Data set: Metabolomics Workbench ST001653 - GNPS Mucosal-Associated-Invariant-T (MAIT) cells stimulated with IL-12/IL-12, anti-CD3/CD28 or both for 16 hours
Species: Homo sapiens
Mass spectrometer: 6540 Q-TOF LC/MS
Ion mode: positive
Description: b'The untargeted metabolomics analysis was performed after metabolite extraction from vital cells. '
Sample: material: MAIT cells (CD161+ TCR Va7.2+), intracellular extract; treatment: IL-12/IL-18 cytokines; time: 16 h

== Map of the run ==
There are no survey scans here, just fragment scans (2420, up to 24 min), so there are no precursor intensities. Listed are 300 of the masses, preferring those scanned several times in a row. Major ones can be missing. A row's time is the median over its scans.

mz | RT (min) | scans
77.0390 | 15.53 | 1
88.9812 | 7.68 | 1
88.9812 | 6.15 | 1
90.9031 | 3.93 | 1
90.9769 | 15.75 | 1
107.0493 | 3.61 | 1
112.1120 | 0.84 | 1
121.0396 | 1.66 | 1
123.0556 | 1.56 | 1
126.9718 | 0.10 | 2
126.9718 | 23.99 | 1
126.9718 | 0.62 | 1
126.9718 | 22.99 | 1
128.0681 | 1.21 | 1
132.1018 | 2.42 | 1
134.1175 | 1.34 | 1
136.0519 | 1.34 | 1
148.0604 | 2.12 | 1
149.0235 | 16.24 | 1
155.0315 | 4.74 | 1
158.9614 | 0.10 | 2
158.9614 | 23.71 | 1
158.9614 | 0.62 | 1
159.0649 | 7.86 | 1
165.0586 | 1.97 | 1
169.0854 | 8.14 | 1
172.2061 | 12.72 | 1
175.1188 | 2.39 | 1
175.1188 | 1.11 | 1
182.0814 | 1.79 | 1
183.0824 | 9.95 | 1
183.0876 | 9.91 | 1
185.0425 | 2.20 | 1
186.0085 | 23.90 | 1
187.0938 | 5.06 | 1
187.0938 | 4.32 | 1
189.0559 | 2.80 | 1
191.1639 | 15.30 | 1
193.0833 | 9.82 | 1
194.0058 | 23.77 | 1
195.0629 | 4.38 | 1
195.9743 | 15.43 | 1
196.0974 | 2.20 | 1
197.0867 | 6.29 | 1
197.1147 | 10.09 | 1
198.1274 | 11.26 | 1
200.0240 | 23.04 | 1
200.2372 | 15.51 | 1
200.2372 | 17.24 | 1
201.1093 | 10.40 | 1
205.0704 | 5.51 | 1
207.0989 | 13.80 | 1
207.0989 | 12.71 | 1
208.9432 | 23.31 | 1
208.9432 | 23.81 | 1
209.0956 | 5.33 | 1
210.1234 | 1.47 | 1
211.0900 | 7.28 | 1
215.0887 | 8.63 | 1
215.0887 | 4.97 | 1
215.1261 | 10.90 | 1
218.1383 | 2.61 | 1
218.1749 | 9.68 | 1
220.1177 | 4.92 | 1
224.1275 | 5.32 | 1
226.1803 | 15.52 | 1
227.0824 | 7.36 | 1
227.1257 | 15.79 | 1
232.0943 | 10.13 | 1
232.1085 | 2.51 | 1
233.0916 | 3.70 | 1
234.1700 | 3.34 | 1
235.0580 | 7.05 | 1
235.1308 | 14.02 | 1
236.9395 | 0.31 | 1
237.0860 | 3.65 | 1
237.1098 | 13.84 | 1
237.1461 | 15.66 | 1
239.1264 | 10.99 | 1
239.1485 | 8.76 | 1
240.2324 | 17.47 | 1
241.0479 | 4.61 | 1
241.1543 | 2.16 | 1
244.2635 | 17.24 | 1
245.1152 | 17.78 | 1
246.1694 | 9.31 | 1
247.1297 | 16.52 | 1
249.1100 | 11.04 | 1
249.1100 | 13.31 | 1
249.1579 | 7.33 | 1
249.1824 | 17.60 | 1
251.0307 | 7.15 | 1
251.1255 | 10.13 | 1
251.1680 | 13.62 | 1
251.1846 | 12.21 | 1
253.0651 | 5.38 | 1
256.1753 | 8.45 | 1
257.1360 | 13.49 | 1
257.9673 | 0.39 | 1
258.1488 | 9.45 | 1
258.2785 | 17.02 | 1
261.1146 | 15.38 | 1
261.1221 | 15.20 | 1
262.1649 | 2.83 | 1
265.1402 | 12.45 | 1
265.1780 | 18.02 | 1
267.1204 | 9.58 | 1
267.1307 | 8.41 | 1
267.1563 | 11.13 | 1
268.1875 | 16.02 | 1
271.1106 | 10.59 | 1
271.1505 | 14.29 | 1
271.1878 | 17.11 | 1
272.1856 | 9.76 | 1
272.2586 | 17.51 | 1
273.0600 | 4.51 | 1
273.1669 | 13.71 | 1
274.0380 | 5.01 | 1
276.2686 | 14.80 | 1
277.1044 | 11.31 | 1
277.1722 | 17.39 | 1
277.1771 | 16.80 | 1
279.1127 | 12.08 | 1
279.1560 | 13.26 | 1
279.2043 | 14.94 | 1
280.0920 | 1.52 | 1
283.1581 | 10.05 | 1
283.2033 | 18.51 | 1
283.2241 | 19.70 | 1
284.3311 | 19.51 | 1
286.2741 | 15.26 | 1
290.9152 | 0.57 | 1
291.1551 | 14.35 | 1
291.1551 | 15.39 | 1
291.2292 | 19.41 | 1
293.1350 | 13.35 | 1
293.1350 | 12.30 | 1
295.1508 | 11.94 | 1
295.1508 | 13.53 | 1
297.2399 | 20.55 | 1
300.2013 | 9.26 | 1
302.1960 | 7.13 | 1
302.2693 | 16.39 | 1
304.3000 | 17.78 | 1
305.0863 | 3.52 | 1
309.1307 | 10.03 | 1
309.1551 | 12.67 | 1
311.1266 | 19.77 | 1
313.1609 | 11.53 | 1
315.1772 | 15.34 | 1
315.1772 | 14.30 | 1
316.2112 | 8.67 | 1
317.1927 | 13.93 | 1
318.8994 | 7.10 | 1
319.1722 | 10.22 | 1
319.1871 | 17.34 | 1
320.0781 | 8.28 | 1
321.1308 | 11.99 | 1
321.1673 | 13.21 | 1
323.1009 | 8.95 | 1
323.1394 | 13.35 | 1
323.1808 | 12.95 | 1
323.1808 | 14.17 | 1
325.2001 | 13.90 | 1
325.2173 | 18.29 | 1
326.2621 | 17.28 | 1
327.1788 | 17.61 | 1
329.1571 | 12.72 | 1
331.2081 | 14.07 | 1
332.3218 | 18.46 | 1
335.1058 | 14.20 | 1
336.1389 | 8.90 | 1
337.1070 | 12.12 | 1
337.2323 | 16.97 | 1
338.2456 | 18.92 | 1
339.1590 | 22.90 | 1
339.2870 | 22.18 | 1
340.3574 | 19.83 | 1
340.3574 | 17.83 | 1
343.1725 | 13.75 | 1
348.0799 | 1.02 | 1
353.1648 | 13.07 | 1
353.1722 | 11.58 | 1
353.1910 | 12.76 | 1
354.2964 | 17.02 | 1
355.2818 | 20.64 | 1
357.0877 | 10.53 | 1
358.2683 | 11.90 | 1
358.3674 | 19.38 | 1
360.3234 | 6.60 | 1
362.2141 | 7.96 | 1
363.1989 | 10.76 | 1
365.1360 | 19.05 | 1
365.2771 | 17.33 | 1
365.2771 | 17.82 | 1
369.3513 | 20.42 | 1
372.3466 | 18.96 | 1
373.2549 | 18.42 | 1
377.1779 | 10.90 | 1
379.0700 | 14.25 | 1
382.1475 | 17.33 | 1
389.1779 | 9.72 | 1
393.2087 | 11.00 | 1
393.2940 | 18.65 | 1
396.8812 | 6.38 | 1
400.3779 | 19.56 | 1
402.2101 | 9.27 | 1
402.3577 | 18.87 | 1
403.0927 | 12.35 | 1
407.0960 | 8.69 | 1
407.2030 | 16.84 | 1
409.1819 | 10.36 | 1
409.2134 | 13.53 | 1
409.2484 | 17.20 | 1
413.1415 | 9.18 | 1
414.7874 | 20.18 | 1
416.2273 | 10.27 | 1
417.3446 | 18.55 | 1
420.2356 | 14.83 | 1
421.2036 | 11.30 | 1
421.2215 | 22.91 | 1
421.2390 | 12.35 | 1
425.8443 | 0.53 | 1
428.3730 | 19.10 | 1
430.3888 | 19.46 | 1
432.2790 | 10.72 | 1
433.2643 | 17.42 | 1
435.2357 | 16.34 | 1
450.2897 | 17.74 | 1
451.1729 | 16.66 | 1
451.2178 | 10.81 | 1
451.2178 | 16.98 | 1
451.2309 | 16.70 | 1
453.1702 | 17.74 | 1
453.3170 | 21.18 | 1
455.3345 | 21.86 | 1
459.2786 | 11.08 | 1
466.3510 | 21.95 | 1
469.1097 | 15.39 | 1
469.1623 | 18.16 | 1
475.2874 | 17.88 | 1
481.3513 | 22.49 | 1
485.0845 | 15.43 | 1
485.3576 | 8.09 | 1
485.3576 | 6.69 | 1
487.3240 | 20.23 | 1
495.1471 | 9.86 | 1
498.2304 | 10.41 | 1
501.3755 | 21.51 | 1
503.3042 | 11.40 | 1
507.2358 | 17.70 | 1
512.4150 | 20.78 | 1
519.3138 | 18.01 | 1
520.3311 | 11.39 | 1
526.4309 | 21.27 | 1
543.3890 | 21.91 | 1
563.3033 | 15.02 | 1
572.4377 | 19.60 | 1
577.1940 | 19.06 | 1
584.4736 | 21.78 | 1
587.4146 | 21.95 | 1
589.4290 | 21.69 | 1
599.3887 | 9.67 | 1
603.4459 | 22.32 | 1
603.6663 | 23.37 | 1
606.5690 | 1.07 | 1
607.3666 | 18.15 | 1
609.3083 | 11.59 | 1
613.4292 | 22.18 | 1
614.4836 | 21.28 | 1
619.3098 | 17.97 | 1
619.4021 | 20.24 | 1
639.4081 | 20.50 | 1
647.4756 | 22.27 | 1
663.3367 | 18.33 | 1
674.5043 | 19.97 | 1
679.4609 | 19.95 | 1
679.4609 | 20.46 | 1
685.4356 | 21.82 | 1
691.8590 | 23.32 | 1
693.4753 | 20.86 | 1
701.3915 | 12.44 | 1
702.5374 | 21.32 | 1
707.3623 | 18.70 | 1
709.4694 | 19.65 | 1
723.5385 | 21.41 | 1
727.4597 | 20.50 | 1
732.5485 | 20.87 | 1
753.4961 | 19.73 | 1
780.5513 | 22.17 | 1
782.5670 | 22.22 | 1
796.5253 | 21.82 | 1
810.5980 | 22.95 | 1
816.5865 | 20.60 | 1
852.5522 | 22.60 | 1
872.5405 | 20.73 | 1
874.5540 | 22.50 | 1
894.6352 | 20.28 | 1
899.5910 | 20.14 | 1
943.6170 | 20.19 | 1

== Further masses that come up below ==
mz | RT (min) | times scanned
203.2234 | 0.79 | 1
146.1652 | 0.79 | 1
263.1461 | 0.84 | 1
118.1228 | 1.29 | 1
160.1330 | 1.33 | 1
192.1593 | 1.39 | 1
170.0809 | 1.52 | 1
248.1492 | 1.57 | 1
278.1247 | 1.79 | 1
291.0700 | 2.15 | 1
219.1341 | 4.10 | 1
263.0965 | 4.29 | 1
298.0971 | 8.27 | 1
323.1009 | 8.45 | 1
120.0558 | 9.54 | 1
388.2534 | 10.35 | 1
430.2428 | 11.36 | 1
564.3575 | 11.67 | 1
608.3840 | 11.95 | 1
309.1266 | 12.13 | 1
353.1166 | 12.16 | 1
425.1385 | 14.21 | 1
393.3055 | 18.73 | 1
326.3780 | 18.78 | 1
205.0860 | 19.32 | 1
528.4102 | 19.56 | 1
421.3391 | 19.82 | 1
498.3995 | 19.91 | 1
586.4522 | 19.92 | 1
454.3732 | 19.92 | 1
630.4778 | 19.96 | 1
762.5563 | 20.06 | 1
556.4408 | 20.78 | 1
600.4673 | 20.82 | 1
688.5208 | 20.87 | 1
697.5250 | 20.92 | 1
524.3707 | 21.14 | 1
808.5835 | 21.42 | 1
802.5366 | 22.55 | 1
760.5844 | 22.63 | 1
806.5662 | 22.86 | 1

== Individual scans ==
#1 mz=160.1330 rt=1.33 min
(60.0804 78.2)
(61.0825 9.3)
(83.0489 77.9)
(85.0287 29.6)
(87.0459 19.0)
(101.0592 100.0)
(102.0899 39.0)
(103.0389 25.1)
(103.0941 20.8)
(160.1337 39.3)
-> [M]+ of C8H18NO2; best candidate, uncertain: (2-hydroxy-4-oxopentyl)-trimethylazanium, CC(=O)CC(O)C[N+](C)(C)C. A better scan would help confirm this. (p = 0.56).
Ranked candidates for C8H18NO2 [M]+: (2-hydroxy-4-oxopentyl)-trimethylazanium, CC(=O)CC(O)C[N+](C)(C)C (56%) | something else (44%)
Annotated peaks: 160.1337 C8H18NO2+ precursor | 101.0592 C5H9O2+ (loss of C3H9N) | 85.0287 C4H5O2+ | 83.0489 C5H7O+ | 60.0804 C3H10N+

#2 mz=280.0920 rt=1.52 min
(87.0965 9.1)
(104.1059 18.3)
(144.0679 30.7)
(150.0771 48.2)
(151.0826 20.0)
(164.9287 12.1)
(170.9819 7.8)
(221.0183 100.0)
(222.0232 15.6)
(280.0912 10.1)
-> [M+Na]+ of C8H20NO6P, probably Glycero-3-phosphocholine, C[N+](C)(C)CCOP(=O)([O-])OCC(O)CO. (p = 0.87).
Ranked candidates for C8H20NO6P [M+Na]+: Glycero-3-phosphocholine, C[N+](C)(C)CCOP(=O)([O-])OCC(O)CO (87%) | beta-glycerylphosphocholine, C[N+](C)(C)CCOP(=O)([O-])OC(CO)CO (11%) | something else (2%)
Annotated peaks: 280.0912 C8H20NNaO6P+ precursor | 221.0183 C5H11NaO6P+ (loss of C3H9N)

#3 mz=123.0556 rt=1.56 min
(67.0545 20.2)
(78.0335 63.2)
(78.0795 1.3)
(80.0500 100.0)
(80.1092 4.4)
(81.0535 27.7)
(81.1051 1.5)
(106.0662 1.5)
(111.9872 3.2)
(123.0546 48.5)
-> [M+H]+ of C6H6N2O: Nicotinamide, NC(=O)c1cccnc1. (p = 0.93).
Ranked candidates for C6H6N2O [M+H]+: Nicotinamide, NC(=O)c1cccnc1 (93%) | something else (7%)
Annotated peaks: 123.0546 C6H7N2O+ precursor | 80.0500 C5H6N+ (loss of HNCO) | 78.0335 C5H4N+ (loss of CH3NO) | 67.0545 C5H7+ (loss of CN2O)

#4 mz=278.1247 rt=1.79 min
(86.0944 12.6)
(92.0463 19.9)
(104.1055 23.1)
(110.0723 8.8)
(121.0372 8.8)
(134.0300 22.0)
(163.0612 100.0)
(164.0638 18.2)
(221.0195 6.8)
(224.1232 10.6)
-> [M+H]+ of C12H15N5O3; best candidate, uncertain: Queuine, Nc1nc2[nH]cc(CNC3C=CC(O)C3O)c2c(=O)[nH]1. A better scan would help confirm this. (p = 0.58).
Ranked candidates for C12H15N5O3 [M+H]+: Queuine, Nc1nc2[nH]cc(CNC3C=CC(O)C3O)c2c(=O)[nH]1 (58%) | something else (42%)
Annotated peaks: 163.0612 C7H7N4O+

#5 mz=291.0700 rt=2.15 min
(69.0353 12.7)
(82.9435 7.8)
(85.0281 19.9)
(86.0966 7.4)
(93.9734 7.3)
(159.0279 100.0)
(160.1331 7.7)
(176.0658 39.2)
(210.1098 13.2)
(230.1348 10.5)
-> [M+Na]+ of C10H12N4O5, probably Inosine, O=c1nc[nH]c2c1ncn2C1OC(CO)C(O)C1O. A better scan would help confirm this. (p = 0.77).
Ranked candidates for C10H12N4O5 [M+Na]+: Inosine, O=c1nc[nH]c2c1ncn2C1OC(CO)C(O)C1O (77%) | Allopurinol riboside, OCC1OC(n2ncc3c(O)ncnc32)C(O)C1O (3%) | something else (20%)
Annotated peaks: 176.0658 C5H10N3O4+ | 159.0279 C5H4N4NaO+ | 85.0281 C4H5O2+

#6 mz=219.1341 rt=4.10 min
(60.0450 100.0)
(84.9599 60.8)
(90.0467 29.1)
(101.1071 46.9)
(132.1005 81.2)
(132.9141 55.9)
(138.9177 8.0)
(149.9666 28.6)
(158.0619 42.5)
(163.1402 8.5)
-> [M+H]+ of C9H18N2O4; a weak lead is Serylleucine, CC(C)CC(NC(=O)C(N)CO)C(=O)O or something close to it.

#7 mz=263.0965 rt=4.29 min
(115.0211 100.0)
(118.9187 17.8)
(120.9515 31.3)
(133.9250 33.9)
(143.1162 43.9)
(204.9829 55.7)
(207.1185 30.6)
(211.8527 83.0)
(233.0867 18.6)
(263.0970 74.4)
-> [M+H]+ of C12H14N4OS; best candidate, uncertain: Thiochrome, CC1=C(CCO)SC2=Nc3nc(C)ncc3CN21. Much of the strong signal is not assigned to this ion.

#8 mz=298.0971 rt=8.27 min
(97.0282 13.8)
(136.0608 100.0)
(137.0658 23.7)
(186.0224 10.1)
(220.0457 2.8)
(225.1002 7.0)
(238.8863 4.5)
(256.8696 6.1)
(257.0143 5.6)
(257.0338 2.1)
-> [M+H]+ of C11H15N5O3S; best candidate, uncertain: 5'-methylthioadenosine, CSCC1OC(n2cnc3c(N)ncnc32)C(O)C1O. (p = 0.50). Likely class: 5'-deoxyribonucleosides. A better scan would help confirm this.
Ranked candidates for C11H15N5O3S [M+H]+: 5'-methylthioadenosine, CSCC1OC(n2cnc3c(N)ncnc32)C(O)C1O (50%) | something else (50%)
Annotated peaks: 186.0224 C7H8NO3S+ | 136.0608 C5H6N5+ | 97.0282 C5H5O2+

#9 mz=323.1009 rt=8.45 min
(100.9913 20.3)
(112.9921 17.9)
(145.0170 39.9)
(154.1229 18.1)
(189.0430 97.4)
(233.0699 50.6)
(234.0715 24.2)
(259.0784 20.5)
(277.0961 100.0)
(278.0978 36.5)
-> [M+H]+ of C11H19N2O7P; best candidate, uncertain: CC(C)(C)c1onc(OCP(=O)(O)O)c1CC(N)C(=O)O. (p = 0.69).
Ranked candidates for C11H19N2O7P [M+H]+: CC(C)(C)c1onc(OCP(=O)(O)O)c1CC(N)C(=O)O (69%) | something else (31%)
Annotated peaks: 277.0961 C10H18N2O5P+ (loss of CH2O2) | 233.0699 C8H14N2O4P+ (loss of C3H6O3) | 189.0430 C6H10N2O3P+ | 154.1229 C9H16NO+

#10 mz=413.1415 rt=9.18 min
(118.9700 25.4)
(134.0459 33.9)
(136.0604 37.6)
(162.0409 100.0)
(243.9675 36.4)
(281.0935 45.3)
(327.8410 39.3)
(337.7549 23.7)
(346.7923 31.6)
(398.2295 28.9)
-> Likely N6-Threonylcarbamoyladenosine, CC(O)C(NC(=O)Nc1ncnc2c1ncn2C1OC(CO)C(O)C1O)C(=O)O or a close isomer (C15H20N6O8, [M+H]+). Much of the strong signal is not assigned to this ion.

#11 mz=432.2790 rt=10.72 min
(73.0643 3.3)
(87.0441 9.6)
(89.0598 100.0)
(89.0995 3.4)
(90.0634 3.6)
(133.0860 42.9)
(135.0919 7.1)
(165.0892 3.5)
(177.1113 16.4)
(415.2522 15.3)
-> [M+NH4]+ of C18H38O10, probably Nonaethylene glycol, OCCOCCOCCOCCOCCOCCOCCOCCOCCO. (p = 0.85).
Ranked candidates for C18H38O10 [M+NH4]+: Nonaethylene glycol, OCCOCCOCCOCCOCCOCCOCCOCCOCCO (85%) | something else (15%)
Annotated peaks: 415.2522 C18H39O10+ (loss of NH3) | 177.1113 C8H17O4+ | 133.0860 C6H13O3+ | 89.0598 C4H9O2+ | 87.0441 C4H7O2+

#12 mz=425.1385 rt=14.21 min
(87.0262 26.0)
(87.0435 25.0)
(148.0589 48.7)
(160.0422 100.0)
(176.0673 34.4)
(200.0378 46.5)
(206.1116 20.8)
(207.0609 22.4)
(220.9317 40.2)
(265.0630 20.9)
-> Likely Furbucillin, CC(C)CC(OC(=O)c1ccco1)C(=O)NC1C(=O)N2C1SC(C)(C)C2C(=O)O or a close isomer (C19H24N2O7S, [M+H]+). (p = 0.71).
Annotated peaks: 265.0630 C12H13N2O3S+ | 207.0609 C6H11N2O6+ | 206.1116 C13H18S+• | 200.0378 C8H10NO3S+ | 160.0422 C6H10NO2S+ | 87.0435 C4H7O2+ | 87.0262 C4H7S+

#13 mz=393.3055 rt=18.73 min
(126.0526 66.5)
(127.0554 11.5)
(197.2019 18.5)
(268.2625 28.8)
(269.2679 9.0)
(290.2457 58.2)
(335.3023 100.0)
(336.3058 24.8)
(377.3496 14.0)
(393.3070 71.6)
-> Likely Myristamidopropyl betaine, CCCCCCCCCCCCCC(=O)NCCC[N+](C)(C)CC(=O)[O-] or a close isomer (C21H42N2O3, [M+Na]+). (p = 0.70).
Annotated peaks: 393.3070 C21H42N2NaO3+ precursor | 335.3023 C19H40N2NaO+ (loss of C2H2O2) | 290.2457 C17H33NNaO+ | 268.2625 C17H34NO+ | 197.2019 C12H25N2+ | 126.0526 C4H9NNaO2+

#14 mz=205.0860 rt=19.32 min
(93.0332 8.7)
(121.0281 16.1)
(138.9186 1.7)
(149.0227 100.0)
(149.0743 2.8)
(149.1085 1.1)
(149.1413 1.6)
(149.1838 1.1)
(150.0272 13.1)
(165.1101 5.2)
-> [M+H-H2O]+ of C12H14O4, probably Monobutyl phthalate, CCCCOC(=O)c1ccccc1C(=O)O. (p = 0.75).
Ranked candidates for C12H14O4 [M+H-H2O]+: Monobutyl phthalate, CCCCOC(=O)c1ccccc1C(=O)O (75%) | something else (25%)
Annotated peaks: 149.0227 C8H5O3+ (loss of C4H8) | 121.0281 C7H5O2+ (loss of C5H8O) | 93.0332 C6H5O+

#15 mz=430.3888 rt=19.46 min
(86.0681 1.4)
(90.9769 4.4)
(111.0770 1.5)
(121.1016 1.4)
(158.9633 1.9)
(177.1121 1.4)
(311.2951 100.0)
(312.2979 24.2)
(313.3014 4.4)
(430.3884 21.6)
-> [M]+ of C25H52NO4; a weak lead is bis(2-hydroxyethyl)-methyl-(2-octadecanoyloxyethyl)azanium, CCCCCCCCCCCCCCCCCC(=O)OCC[N+](C)(CCO)CCO or something close to it. (p = 0.62).
Annotated peaks: 430.3884 C25H52NO4+ precursor | 311.2951 C20H39O2+

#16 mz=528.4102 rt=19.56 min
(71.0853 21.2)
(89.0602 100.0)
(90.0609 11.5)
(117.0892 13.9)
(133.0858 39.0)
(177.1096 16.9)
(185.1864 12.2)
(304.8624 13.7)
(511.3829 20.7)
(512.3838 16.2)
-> Likely CCCCCCCCCCOCCOCCOCCOCCOCCOCCOCCOCCO or a close isomer (C26H54O9, [M+NH4]+). (p = 0.71).
Annotated peaks: 511.3829 C26H55O9+ (loss of NH3) | 133.0858 C6H13O3+ | 89.0602 C4H9O2+ | 71.0853 C5H11+

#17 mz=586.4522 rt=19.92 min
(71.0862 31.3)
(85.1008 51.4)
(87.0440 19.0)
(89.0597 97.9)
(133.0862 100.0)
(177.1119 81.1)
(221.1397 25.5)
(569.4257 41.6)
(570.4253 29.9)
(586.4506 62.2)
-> [M+NH4]+ of C29H60O10; a weak lead is CCCCCCCCCCCOCCOCCOCCOCCOCCOCCOCCOCCOCCO or something close to it. (p = 0.56).
Annotated peaks: 586.4506 C29H64NO10+ precursor | 569.4257 C29H61O10+ (loss of NH3) | 177.1119 C8H17O4+ | 133.0862 C6H13O3+ | 89.0597 C4H9O2+ | 87.0440 C4H7O2+ | 85.1008 C6H13+ | 71.0862 C5H11+

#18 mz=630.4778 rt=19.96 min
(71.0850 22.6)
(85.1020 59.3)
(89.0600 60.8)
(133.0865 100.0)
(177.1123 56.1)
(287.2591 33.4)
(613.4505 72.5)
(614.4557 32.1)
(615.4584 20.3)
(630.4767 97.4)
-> [M+NH4]+ of C31H64O11; a weak lead is CCCCCCCCCCCOCCOCCOCCOCCOCCOCCOCCOCCOCCOCCO or something close to it. (p = 0.51).
Ranked candidates for C31H64O11 [M+NH4]+: CCCCCCCCCCCOCCOCCOCCOCCOCCOCCOCCOCCOCCOCCO (42%) | something else (58%)
Annotated peaks: 630.4767 C31H68NO11+ precursor | 613.4505 C31H65O11+ (loss of NH3) | 287.2591 C17H35O3+ | 177.1123 C8H17O4+ | 133.0865 C6H13O3+ | 89.0600 C4H9O2+ | 85.1020 C6H13+ | 71.0850 C5H11+

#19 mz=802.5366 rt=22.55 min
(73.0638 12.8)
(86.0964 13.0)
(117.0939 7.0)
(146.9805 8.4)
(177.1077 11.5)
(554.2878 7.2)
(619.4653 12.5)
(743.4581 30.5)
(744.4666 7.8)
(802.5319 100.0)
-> Tentatively the lipid PC 36:5 (C44H78NO8P, [M+Na]+).

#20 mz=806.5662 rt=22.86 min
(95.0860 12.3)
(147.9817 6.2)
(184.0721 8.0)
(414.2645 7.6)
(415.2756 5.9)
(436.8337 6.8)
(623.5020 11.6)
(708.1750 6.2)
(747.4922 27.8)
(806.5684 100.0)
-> Probably PC 36:3, C44H82NO8P, as [M+Na]+. (p = 0.74).
Annotated peaks: 806.5684 C44H82NNaO8P+ precursor | 747.4922 C41H73NaO8P+ (loss of C3H9N) | 414.2645 C25H36NO4+ | 95.0860 C7H11+

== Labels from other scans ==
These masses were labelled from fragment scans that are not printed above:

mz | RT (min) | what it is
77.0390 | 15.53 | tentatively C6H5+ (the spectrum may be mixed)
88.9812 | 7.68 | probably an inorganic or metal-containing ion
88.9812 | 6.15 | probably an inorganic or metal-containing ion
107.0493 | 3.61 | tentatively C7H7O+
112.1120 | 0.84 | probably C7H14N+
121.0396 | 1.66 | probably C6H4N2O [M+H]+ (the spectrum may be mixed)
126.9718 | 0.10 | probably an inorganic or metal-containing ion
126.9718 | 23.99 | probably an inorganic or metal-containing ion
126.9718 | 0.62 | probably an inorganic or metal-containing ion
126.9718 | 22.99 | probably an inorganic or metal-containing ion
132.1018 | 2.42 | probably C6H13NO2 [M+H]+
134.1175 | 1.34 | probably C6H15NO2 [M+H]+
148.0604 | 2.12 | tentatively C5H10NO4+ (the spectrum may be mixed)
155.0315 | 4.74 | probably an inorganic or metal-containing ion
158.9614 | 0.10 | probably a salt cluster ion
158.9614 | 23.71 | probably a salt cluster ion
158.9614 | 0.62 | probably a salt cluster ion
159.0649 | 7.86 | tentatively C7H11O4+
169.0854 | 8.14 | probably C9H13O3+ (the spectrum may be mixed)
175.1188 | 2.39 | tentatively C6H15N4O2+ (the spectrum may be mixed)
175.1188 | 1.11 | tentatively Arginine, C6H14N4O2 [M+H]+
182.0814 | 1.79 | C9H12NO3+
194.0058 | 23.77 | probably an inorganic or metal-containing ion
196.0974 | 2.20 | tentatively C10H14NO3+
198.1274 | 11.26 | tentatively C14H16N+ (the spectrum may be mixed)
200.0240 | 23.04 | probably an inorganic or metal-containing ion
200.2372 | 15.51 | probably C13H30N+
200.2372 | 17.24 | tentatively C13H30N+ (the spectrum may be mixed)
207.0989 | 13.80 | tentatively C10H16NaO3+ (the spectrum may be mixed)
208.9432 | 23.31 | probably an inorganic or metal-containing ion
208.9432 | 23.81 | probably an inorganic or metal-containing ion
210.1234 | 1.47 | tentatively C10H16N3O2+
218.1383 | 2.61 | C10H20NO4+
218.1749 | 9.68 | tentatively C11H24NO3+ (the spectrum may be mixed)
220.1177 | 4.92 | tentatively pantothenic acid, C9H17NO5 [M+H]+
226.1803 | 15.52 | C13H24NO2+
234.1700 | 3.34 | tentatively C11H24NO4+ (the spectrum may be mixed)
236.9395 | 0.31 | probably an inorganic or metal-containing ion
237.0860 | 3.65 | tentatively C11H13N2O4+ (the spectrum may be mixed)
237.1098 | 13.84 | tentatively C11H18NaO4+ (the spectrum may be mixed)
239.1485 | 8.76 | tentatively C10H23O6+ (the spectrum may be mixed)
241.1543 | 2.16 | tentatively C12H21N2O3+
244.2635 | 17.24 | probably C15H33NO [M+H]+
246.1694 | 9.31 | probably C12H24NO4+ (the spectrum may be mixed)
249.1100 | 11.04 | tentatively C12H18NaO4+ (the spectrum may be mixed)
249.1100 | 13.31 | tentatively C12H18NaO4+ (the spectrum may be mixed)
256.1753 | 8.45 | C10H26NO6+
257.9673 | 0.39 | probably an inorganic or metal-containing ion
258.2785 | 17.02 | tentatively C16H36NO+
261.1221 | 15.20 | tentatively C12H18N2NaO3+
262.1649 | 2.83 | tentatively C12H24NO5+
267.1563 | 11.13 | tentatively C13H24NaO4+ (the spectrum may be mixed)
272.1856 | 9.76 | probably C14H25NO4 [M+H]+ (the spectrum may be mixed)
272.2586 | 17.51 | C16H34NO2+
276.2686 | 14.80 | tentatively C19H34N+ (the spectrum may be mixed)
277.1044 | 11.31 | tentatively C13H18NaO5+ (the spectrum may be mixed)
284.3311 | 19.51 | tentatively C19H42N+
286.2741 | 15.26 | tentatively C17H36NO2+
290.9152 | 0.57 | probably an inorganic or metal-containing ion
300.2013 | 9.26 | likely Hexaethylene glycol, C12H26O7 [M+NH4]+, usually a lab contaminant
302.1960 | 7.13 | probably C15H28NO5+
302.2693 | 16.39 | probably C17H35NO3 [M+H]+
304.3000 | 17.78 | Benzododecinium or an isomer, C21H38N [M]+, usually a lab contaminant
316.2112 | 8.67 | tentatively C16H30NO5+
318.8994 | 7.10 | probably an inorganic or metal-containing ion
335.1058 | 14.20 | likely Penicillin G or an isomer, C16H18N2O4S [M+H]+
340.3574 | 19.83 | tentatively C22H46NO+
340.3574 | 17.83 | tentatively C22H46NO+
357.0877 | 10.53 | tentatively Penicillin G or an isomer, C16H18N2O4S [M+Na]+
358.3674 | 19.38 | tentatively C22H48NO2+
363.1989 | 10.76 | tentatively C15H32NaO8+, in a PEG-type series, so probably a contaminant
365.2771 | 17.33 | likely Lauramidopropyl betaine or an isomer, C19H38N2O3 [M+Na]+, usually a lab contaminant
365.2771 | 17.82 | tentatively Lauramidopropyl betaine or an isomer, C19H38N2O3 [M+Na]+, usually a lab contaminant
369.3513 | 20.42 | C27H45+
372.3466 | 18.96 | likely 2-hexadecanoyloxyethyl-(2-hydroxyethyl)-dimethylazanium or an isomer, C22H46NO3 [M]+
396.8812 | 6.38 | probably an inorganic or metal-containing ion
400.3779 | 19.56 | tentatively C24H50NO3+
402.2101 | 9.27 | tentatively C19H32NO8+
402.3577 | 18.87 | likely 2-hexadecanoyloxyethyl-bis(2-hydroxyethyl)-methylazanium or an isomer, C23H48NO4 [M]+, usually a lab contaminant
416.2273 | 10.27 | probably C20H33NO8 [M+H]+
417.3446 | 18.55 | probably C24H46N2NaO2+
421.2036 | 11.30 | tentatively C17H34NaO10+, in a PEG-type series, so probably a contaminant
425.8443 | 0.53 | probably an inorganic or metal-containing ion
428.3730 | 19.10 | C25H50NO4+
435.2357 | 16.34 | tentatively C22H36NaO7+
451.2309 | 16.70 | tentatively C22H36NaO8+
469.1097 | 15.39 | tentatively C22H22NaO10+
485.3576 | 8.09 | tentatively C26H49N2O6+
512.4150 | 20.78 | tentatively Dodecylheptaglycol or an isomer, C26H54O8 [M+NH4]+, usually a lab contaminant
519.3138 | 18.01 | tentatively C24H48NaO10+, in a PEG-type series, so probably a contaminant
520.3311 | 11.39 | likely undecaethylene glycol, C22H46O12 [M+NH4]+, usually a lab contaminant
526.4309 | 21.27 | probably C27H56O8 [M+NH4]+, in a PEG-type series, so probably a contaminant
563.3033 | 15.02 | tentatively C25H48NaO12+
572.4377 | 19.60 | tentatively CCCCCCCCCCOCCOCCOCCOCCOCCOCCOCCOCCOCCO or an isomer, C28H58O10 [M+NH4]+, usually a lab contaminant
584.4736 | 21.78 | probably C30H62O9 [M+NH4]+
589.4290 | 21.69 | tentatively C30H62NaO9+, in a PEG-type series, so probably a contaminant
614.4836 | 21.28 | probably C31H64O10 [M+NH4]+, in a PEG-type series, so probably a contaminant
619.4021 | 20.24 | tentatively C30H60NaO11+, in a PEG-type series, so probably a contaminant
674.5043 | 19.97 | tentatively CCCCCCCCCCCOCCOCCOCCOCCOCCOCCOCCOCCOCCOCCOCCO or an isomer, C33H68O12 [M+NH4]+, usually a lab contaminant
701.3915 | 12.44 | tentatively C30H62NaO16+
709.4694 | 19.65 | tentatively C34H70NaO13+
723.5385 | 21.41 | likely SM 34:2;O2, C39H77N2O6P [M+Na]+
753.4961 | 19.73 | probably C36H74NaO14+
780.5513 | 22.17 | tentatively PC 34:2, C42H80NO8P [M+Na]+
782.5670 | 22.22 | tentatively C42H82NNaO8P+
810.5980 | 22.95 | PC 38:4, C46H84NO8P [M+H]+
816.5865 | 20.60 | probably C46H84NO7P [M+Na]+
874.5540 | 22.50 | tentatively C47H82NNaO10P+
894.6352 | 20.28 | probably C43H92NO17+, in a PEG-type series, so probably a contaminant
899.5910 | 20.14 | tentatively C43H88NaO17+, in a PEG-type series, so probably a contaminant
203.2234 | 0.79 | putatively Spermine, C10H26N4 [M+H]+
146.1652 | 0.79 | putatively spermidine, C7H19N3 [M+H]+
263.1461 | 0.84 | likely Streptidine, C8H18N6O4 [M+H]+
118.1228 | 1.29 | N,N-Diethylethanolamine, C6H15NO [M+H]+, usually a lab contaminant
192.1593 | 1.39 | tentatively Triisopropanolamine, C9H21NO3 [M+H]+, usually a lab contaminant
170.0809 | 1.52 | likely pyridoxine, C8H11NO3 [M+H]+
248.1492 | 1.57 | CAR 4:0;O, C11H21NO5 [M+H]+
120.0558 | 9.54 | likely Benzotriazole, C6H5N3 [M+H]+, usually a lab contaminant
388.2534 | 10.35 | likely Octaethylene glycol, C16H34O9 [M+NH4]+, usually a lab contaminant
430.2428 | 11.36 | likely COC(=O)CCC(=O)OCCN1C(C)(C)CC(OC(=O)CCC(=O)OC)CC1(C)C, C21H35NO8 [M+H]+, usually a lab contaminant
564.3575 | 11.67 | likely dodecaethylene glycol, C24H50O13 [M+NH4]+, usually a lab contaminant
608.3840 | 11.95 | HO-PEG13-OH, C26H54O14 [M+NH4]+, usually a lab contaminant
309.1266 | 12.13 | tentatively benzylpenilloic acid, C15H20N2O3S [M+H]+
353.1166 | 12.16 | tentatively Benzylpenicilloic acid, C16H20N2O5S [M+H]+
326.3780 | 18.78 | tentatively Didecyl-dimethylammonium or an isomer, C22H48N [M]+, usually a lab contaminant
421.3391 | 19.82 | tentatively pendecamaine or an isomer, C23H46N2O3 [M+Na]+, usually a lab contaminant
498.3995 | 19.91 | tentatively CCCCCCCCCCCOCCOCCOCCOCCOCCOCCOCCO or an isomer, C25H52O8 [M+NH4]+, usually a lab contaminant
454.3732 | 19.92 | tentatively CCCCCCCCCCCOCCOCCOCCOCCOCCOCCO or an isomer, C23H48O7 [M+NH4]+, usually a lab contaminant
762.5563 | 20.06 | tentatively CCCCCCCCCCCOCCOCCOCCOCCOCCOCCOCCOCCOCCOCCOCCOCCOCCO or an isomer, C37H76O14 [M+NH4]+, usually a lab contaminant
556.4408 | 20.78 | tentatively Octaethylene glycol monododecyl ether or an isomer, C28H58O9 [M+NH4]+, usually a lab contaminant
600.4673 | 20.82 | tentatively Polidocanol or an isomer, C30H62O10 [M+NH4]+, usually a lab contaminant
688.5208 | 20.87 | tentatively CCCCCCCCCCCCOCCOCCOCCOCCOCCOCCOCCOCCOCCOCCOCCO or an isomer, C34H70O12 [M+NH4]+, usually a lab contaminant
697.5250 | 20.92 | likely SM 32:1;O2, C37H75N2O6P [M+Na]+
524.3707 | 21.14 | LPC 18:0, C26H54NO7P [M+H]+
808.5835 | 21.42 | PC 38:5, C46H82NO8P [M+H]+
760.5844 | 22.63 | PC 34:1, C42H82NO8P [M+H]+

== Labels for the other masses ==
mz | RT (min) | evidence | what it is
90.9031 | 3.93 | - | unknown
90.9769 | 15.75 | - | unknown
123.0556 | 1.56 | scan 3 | Nicotinamide, C6H6N2O [M+H]+
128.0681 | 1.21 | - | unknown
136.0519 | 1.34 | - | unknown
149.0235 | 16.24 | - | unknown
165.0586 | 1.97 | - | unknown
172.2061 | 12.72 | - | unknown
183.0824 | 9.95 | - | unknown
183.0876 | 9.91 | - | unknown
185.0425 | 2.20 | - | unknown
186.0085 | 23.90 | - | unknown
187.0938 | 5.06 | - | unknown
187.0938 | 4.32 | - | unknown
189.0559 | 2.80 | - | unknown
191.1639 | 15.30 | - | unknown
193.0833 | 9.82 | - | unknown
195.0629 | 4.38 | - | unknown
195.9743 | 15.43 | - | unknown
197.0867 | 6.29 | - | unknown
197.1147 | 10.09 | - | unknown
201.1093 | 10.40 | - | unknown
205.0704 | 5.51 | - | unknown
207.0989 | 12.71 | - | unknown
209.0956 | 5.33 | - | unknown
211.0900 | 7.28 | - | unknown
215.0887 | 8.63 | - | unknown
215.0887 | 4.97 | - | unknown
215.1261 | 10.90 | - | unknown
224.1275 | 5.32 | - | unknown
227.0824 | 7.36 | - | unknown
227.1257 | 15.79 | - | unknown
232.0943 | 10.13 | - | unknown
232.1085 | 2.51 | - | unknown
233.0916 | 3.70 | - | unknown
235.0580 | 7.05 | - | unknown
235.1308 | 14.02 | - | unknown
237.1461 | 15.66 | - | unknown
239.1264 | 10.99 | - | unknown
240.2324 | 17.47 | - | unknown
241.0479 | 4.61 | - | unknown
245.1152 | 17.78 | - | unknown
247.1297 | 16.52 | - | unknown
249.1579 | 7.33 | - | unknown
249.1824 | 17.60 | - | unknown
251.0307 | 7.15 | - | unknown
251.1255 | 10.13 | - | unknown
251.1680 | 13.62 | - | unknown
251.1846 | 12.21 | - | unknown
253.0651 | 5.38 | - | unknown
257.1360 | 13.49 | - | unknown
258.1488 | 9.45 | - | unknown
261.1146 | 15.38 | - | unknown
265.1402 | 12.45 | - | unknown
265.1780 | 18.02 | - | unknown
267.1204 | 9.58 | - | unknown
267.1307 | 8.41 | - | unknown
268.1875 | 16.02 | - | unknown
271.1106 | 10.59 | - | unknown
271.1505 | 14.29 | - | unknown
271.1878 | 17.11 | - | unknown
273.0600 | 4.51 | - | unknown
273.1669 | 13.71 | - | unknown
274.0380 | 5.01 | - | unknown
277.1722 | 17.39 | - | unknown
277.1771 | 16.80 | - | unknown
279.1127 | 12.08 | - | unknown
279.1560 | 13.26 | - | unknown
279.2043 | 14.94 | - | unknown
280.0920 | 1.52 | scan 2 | likely Glycero-3-phosphocholine, C8H20NO6P [M+Na]+
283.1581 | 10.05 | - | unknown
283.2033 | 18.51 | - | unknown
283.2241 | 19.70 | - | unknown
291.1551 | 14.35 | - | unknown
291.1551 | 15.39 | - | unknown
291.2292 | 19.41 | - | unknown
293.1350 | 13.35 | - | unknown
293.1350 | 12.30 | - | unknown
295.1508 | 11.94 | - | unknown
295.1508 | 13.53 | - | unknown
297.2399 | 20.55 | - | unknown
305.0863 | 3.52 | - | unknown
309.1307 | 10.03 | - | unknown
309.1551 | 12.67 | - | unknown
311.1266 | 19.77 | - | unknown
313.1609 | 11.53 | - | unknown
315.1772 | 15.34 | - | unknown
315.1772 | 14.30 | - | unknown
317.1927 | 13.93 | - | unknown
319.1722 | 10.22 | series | likely an ethoxylated polymer, in a series 44.026 Da apart in neutral mass
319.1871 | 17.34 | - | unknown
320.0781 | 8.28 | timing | probably [M+Na]+ of the molecule that gives 298.0971 (tentatively 5'-methylthioadenosine)
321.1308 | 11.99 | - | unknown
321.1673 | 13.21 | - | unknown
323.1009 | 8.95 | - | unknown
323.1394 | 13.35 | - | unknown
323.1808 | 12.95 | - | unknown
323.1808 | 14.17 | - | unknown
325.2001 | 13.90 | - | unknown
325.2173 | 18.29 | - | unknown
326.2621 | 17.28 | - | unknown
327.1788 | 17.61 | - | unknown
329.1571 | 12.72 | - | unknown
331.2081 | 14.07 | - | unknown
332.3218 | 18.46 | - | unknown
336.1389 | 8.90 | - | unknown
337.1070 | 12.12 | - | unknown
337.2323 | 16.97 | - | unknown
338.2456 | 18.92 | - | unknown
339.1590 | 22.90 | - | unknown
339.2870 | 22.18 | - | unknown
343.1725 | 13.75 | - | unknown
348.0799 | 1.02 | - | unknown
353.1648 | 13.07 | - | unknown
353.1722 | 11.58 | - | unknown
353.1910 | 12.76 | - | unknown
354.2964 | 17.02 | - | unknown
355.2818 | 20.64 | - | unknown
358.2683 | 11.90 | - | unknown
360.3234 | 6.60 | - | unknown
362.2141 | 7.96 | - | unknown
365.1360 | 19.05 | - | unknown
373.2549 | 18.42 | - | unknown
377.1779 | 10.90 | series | likely an ethoxylated polymer, in a series 44.026 Da apart in neutral mass
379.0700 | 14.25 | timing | probably [M+2Na-H]+ of the molecule that gives 335.1058 (likely Penicillin G or an isomer)
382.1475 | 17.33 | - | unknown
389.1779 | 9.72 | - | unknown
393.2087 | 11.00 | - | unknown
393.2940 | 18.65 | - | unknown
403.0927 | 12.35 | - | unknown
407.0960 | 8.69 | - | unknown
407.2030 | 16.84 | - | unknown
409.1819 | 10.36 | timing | probably [M+K]+ of the molecule that gives 388.2534 (likely Octaethylene glycol), usually a lab contaminant
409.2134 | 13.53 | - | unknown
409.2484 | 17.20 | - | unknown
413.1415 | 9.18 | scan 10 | likely N6-Threonylcarbamoyladenosine or an isomer, C15H20N6O8 [M+H]+ (the spectrum may be mixed)
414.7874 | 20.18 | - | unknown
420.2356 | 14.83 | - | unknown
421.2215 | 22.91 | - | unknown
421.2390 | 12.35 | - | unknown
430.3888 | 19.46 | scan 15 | tentatively bis(2-hydroxyethyl)-methyl-(2-octadecanoyloxyethyl)azanium or an isomer, C25H52NO4 [M]+, usually a lab contaminant
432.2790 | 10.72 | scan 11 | likely Nonaethylene glycol, C18H38O10 [M+NH4]+, usually a lab contaminant
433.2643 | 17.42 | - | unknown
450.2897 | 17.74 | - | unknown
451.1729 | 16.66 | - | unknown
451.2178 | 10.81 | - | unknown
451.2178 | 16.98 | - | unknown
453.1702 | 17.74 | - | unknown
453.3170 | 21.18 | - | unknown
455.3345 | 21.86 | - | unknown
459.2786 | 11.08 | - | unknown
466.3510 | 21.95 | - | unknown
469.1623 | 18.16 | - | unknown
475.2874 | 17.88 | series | likely an ethoxylated polymer, in a series 44.026 Da apart in neutral mass
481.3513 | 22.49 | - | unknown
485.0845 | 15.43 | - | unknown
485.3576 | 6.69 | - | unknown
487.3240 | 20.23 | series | likely an ethoxylated polymer, in a series 44.026 Da apart in neutral mass
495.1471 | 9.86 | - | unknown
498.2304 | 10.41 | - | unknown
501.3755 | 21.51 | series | likely an ethoxylated polymer, in a series 44.026 Da apart in neutral mass
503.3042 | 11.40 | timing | probably [M+H]+ of the molecule that gives 520.3311 (likely undecaethylene glycol), usually a lab contaminant
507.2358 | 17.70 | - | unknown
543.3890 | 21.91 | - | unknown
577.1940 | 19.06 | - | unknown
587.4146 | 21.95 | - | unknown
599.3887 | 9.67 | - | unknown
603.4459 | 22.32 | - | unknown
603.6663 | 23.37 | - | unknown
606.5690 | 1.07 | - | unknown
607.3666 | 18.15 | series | likely an ethoxylated polymer, in a series 44.026 Da apart in neutral mass
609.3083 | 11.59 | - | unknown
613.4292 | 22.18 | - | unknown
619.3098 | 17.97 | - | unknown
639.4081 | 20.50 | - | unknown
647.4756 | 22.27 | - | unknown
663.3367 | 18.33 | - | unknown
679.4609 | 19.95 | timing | probably [M+Na]+ of the molecule that gives 674.5043 (C33H68O12), usually a lab contaminant
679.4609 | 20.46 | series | likely an ethoxylated polymer, in a series 44.026 Da apart in neutral mass
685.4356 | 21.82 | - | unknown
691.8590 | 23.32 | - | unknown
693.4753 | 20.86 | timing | probably [M+Na]+ of the molecule that gives 688.5208 (C34H70O12), usually a lab contaminant
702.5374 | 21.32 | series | likely an ethoxylated polymer, in a series 44.026 Da apart in neutral mass
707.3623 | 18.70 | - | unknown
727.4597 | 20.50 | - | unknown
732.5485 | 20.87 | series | likely an ethoxylated polymer, in a series 44.026 Da apart in neutral mass
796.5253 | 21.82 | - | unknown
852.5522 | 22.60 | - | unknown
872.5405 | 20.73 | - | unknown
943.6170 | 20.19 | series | likely an ethoxylated polymer, in a series 44.026 Da apart in neutral mass
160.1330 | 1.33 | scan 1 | tentatively (2-hydroxy-4-oxopentyl)-trimethylazanium, C8H18NO2 [M]+
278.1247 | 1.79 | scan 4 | tentatively Queuine, C12H15N5O3 [M+H]+
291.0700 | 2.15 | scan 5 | likely Inosine, C10H12N4O5 [M+Na]+
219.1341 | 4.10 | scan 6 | tentatively Serylleucine or an isomer, C9H18N2O4 [M+H]+
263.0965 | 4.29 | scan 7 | tentatively Thiochrome, C12H14N4OS [M+H]+ (the spectrum may be mixed)
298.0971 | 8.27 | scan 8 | tentatively 5'-methylthioadenosine, C11H15N5O3S [M+H]+
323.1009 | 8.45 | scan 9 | tentatively CC(C)(C)c1onc(OCP(=O)(O)O)c1CC(N)C(=O)O, C11H19N2O7P [M+H]+
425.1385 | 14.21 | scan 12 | likely Furbucillin or an isomer, C19H24N2O7S [M+H]+
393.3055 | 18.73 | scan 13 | likely Myristamidopropyl betaine or an isomer, C21H42N2O3 [M+Na]+, usually a lab contaminant
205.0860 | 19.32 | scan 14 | likely Monobutyl phthalate, C12H14O4 [M+H-H2O]+, usually a lab contaminant
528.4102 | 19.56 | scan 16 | likely CCCCCCCCCCOCCOCCOCCOCCOCCOCCOCCOCCO or an isomer, C26H54O9 [M+NH4]+, usually a lab contaminant
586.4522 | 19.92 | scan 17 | tentatively CCCCCCCCCCCOCCOCCOCCOCCOCCOCCOCCOCCOCCO or an isomer, C29H60O10 [M+NH4]+, usually a lab contaminant
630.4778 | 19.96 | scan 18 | tentatively CCCCCCCCCCCOCCOCCOCCOCCOCCOCCOCCOCCOCCOCCO or an isomer, C31H64O11 [M+NH4]+, usually a lab contaminant
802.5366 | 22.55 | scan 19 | tentatively PC 36:5, C44H78NO8P [M+Na]+
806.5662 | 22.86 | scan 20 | likely PC 36:3, C44H82NO8P [M+Na]+

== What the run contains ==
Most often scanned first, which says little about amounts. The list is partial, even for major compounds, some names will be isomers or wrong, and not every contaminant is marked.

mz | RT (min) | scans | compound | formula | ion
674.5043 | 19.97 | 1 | tentatively CCCCCCCCCCCOCCOCCOCCOCCOCCOCCOCCOCCOCCOCCOCCO or an isomer, usually a lab contaminant | C33H68O12 | [M+NH4]+
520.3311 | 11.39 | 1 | likely undecaethylene glycol, usually a lab contaminant | C22H46O12 | [M+NH4]+
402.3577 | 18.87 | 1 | likely 2-hexadecanoyloxyethyl-bis(2-hydroxyethyl)-methylazanium or an isomer, usually a lab contaminant | C23H48NO4 | [M]+
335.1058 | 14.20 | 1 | likely Penicillin G or an isomer | C16H18N2O4S | [M+H]+
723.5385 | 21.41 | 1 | likely SM 34:2;O2 | C39H77N2O6P | [M+Na]+
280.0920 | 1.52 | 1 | likely Glycero-3-phosphocholine | C8H20NO6P | [M+Na]+
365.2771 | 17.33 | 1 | likely Lauramidopropyl betaine or an isomer, usually a lab contaminant | C19H38N2O3 | [M+Na]+
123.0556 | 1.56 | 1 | Nicotinamide | C6H6N2O | [M+H]+
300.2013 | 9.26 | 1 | likely Hexaethylene glycol, usually a lab contaminant | C12H26O7 | [M+NH4]+
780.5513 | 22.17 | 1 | tentatively PC 34:2 | C42H80NO8P | [M+Na]+
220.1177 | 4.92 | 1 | tentatively pantothenic acid | C9H17NO5 | [M+H]+
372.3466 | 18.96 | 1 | likely 2-hexadecanoyloxyethyl-(2-hydroxyethyl)-dimethylazanium or an isomer | C22H46NO3 | [M]+
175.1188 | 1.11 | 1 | tentatively Arginine | C6H14N4O2 | [M+H]+
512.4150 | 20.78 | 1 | tentatively Dodecylheptaglycol or an isomer, usually a lab contaminant | C26H54O8 | [M+NH4]+
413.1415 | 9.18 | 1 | likely N6-Threonylcarbamoyladenosine or an isomer (the spectrum may be mixed) | C15H20N6O8 | [M+H]+
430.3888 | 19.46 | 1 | tentatively bis(2-hydroxyethyl)-methyl-(2-octadecanoyloxyethyl)azanium or an isomer, usually a lab contaminant | C25H52NO4 | [M]+
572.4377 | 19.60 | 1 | tentatively CCCCCCCCCCOCCOCCOCCOCCOCCOCCOCCOCCOCCO or an isomer, usually a lab contaminant | C28H58O10 | [M+NH4]+
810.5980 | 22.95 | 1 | PC 38:4 | C46H84NO8P | [M+H]+
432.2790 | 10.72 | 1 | likely Nonaethylene glycol, usually a lab contaminant | C18H38O10 | [M+NH4]+
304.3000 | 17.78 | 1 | Benzododecinium or an isomer, usually a lab contaminant | C21H38N | [M]+
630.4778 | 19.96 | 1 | tentatively CCCCCCCCCCCOCCOCCOCCOCCOCCOCCOCCOCCOCCOCCO or an isomer, usually a lab contaminant | C31H64O11 | [M+NH4]+
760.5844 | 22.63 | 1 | PC 34:1 | C42H82NO8P | [M+H]+
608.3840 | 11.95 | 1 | HO-PEG13-OH, usually a lab contaminant | C26H54O14 | [M+NH4]+
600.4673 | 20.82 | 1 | tentatively Polidocanol or an isomer, usually a lab contaminant | C30H62O10 | [M+NH4]+
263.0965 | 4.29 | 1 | tentatively Thiochrome (the spectrum may be mixed) | C12H14N4OS | [M+H]+
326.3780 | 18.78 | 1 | tentatively Didecyl-dimethylammonium or an isomer, usually a lab contaminant | C22H48N | [M]+
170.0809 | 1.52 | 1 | likely pyridoxine | C8H11NO3 | [M+H]+
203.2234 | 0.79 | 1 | putatively Spermine | C10H26N4 | [M+H]+
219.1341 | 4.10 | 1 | tentatively Serylleucine or an isomer | C9H18N2O4 | [M+H]+
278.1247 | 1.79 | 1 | tentatively Queuine | C12H15N5O3 | [M+H]+
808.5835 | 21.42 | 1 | PC 38:5 | C46H82NO8P | [M+H]+
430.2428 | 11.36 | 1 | likely COC(=O)CCC(=O)OCCN1C(C)(C)CC(OC(=O)CCC(=O)OC)CC1(C)C, usually a lab contaminant | C21H35NO8 | [M+H]+
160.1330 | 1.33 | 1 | tentatively (2-hydroxy-4-oxopentyl)-trimethylazanium | C8H18NO2 | [M]+
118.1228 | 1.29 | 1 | N,N-Diethylethanolamine, usually a lab contaminant | C6H15NO | [M+H]+
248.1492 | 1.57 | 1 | CAR 4:0;O | C11H21NO5 | [M+H]+
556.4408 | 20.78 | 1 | tentatively Octaethylene glycol monododecyl ether or an isomer, usually a lab contaminant | C28H58O9 | [M+NH4]+
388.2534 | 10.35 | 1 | likely Octaethylene glycol, usually a lab contaminant | C16H34O9 | [M+NH4]+
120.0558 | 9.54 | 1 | likely Benzotriazole, usually a lab contaminant | C6H5N3 | [M+H]+
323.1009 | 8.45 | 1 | tentatively CC(C)(C)c1onc(OCP(=O)(O)O)c1CC(N)C(=O)O | C11H19N2O7P | [M+H]+
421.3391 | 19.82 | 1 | tentatively pendecamaine or an isomer, usually a lab contaminant | C23H46N2O3 | [M+Na]+
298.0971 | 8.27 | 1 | tentatively 5'-methylthioadenosine | C11H15N5O3S | [M+H]+
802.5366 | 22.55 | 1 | tentatively PC 36:5 | C44H78NO8P | [M+Na]+
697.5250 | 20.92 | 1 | likely SM 32:1;O2 | C37H75N2O6P | [M+Na]+
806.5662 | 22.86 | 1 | likely PC 36:3 | C44H82NO8P | [M+Na]+
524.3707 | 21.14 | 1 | LPC 18:0 | C26H54NO7P | [M+H]+
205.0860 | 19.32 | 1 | likely Monobutyl phthalate, usually a lab contaminant | C12H14O4 | [M+H-H2O]+
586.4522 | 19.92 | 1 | tentatively CCCCCCCCCCCOCCOCCOCCOCCOCCOCCOCCOCCOCCO or an isomer, usually a lab contaminant | C29H60O10 | [M+NH4]+
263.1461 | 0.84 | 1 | likely Streptidine | C8H18N6O4 | [M+H]+
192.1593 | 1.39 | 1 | tentatively Triisopropanolamine, usually a lab contaminant | C9H21NO3 | [M+H]+
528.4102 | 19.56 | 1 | likely CCCCCCCCCCOCCOCCOCCOCCOCCOCCOCCOCCO or an isomer, usually a lab contaminant | C26H54O9 | [M+NH4]+
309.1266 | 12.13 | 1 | tentatively benzylpenilloic acid | C15H20N2O3S | [M+H]+
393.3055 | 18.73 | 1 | likely Myristamidopropyl betaine or an isomer, usually a lab contaminant | C21H42N2O3 | [M+Na]+
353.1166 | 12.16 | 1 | tentatively Benzylpenicilloic acid | C16H20N2O5S | [M+H]+
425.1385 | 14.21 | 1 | likely Furbucillin or an isomer | C19H24N2O7S | [M+H]+
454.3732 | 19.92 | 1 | tentatively CCCCCCCCCCCOCCOCCOCCOCCOCCOCCO or an isomer, usually a lab contaminant | C23H48O7 | [M+NH4]+
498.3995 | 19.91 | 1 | tentatively CCCCCCCCCCCOCCOCCOCCOCCOCCOCCOCCO or an isomer, usually a lab contaminant | C25H52O8 | [M+NH4]+
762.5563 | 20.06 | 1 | tentatively CCCCCCCCCCCOCCOCCOCCOCCOCCOCCOCCOCCOCCOCCOCCOCCOCCO or an isomer, usually a lab contaminant | C37H76O14 | [M+NH4]+
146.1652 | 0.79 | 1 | putatively spermidine | C7H19N3 | [M+H]+
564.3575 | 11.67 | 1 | likely dodecaethylene glycol, usually a lab contaminant | C24H50O13 | [M+NH4]+
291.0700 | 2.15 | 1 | likely Inosine | C10H12N4O5 | [M+Na]+
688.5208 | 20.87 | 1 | tentatively CCCCCCCCCCCCOCCOCCOCCOCCOCCOCCOCCOCCOCCOCCOCCO or an isomer, usually a lab contaminant | C34H70O12 | [M+NH4]+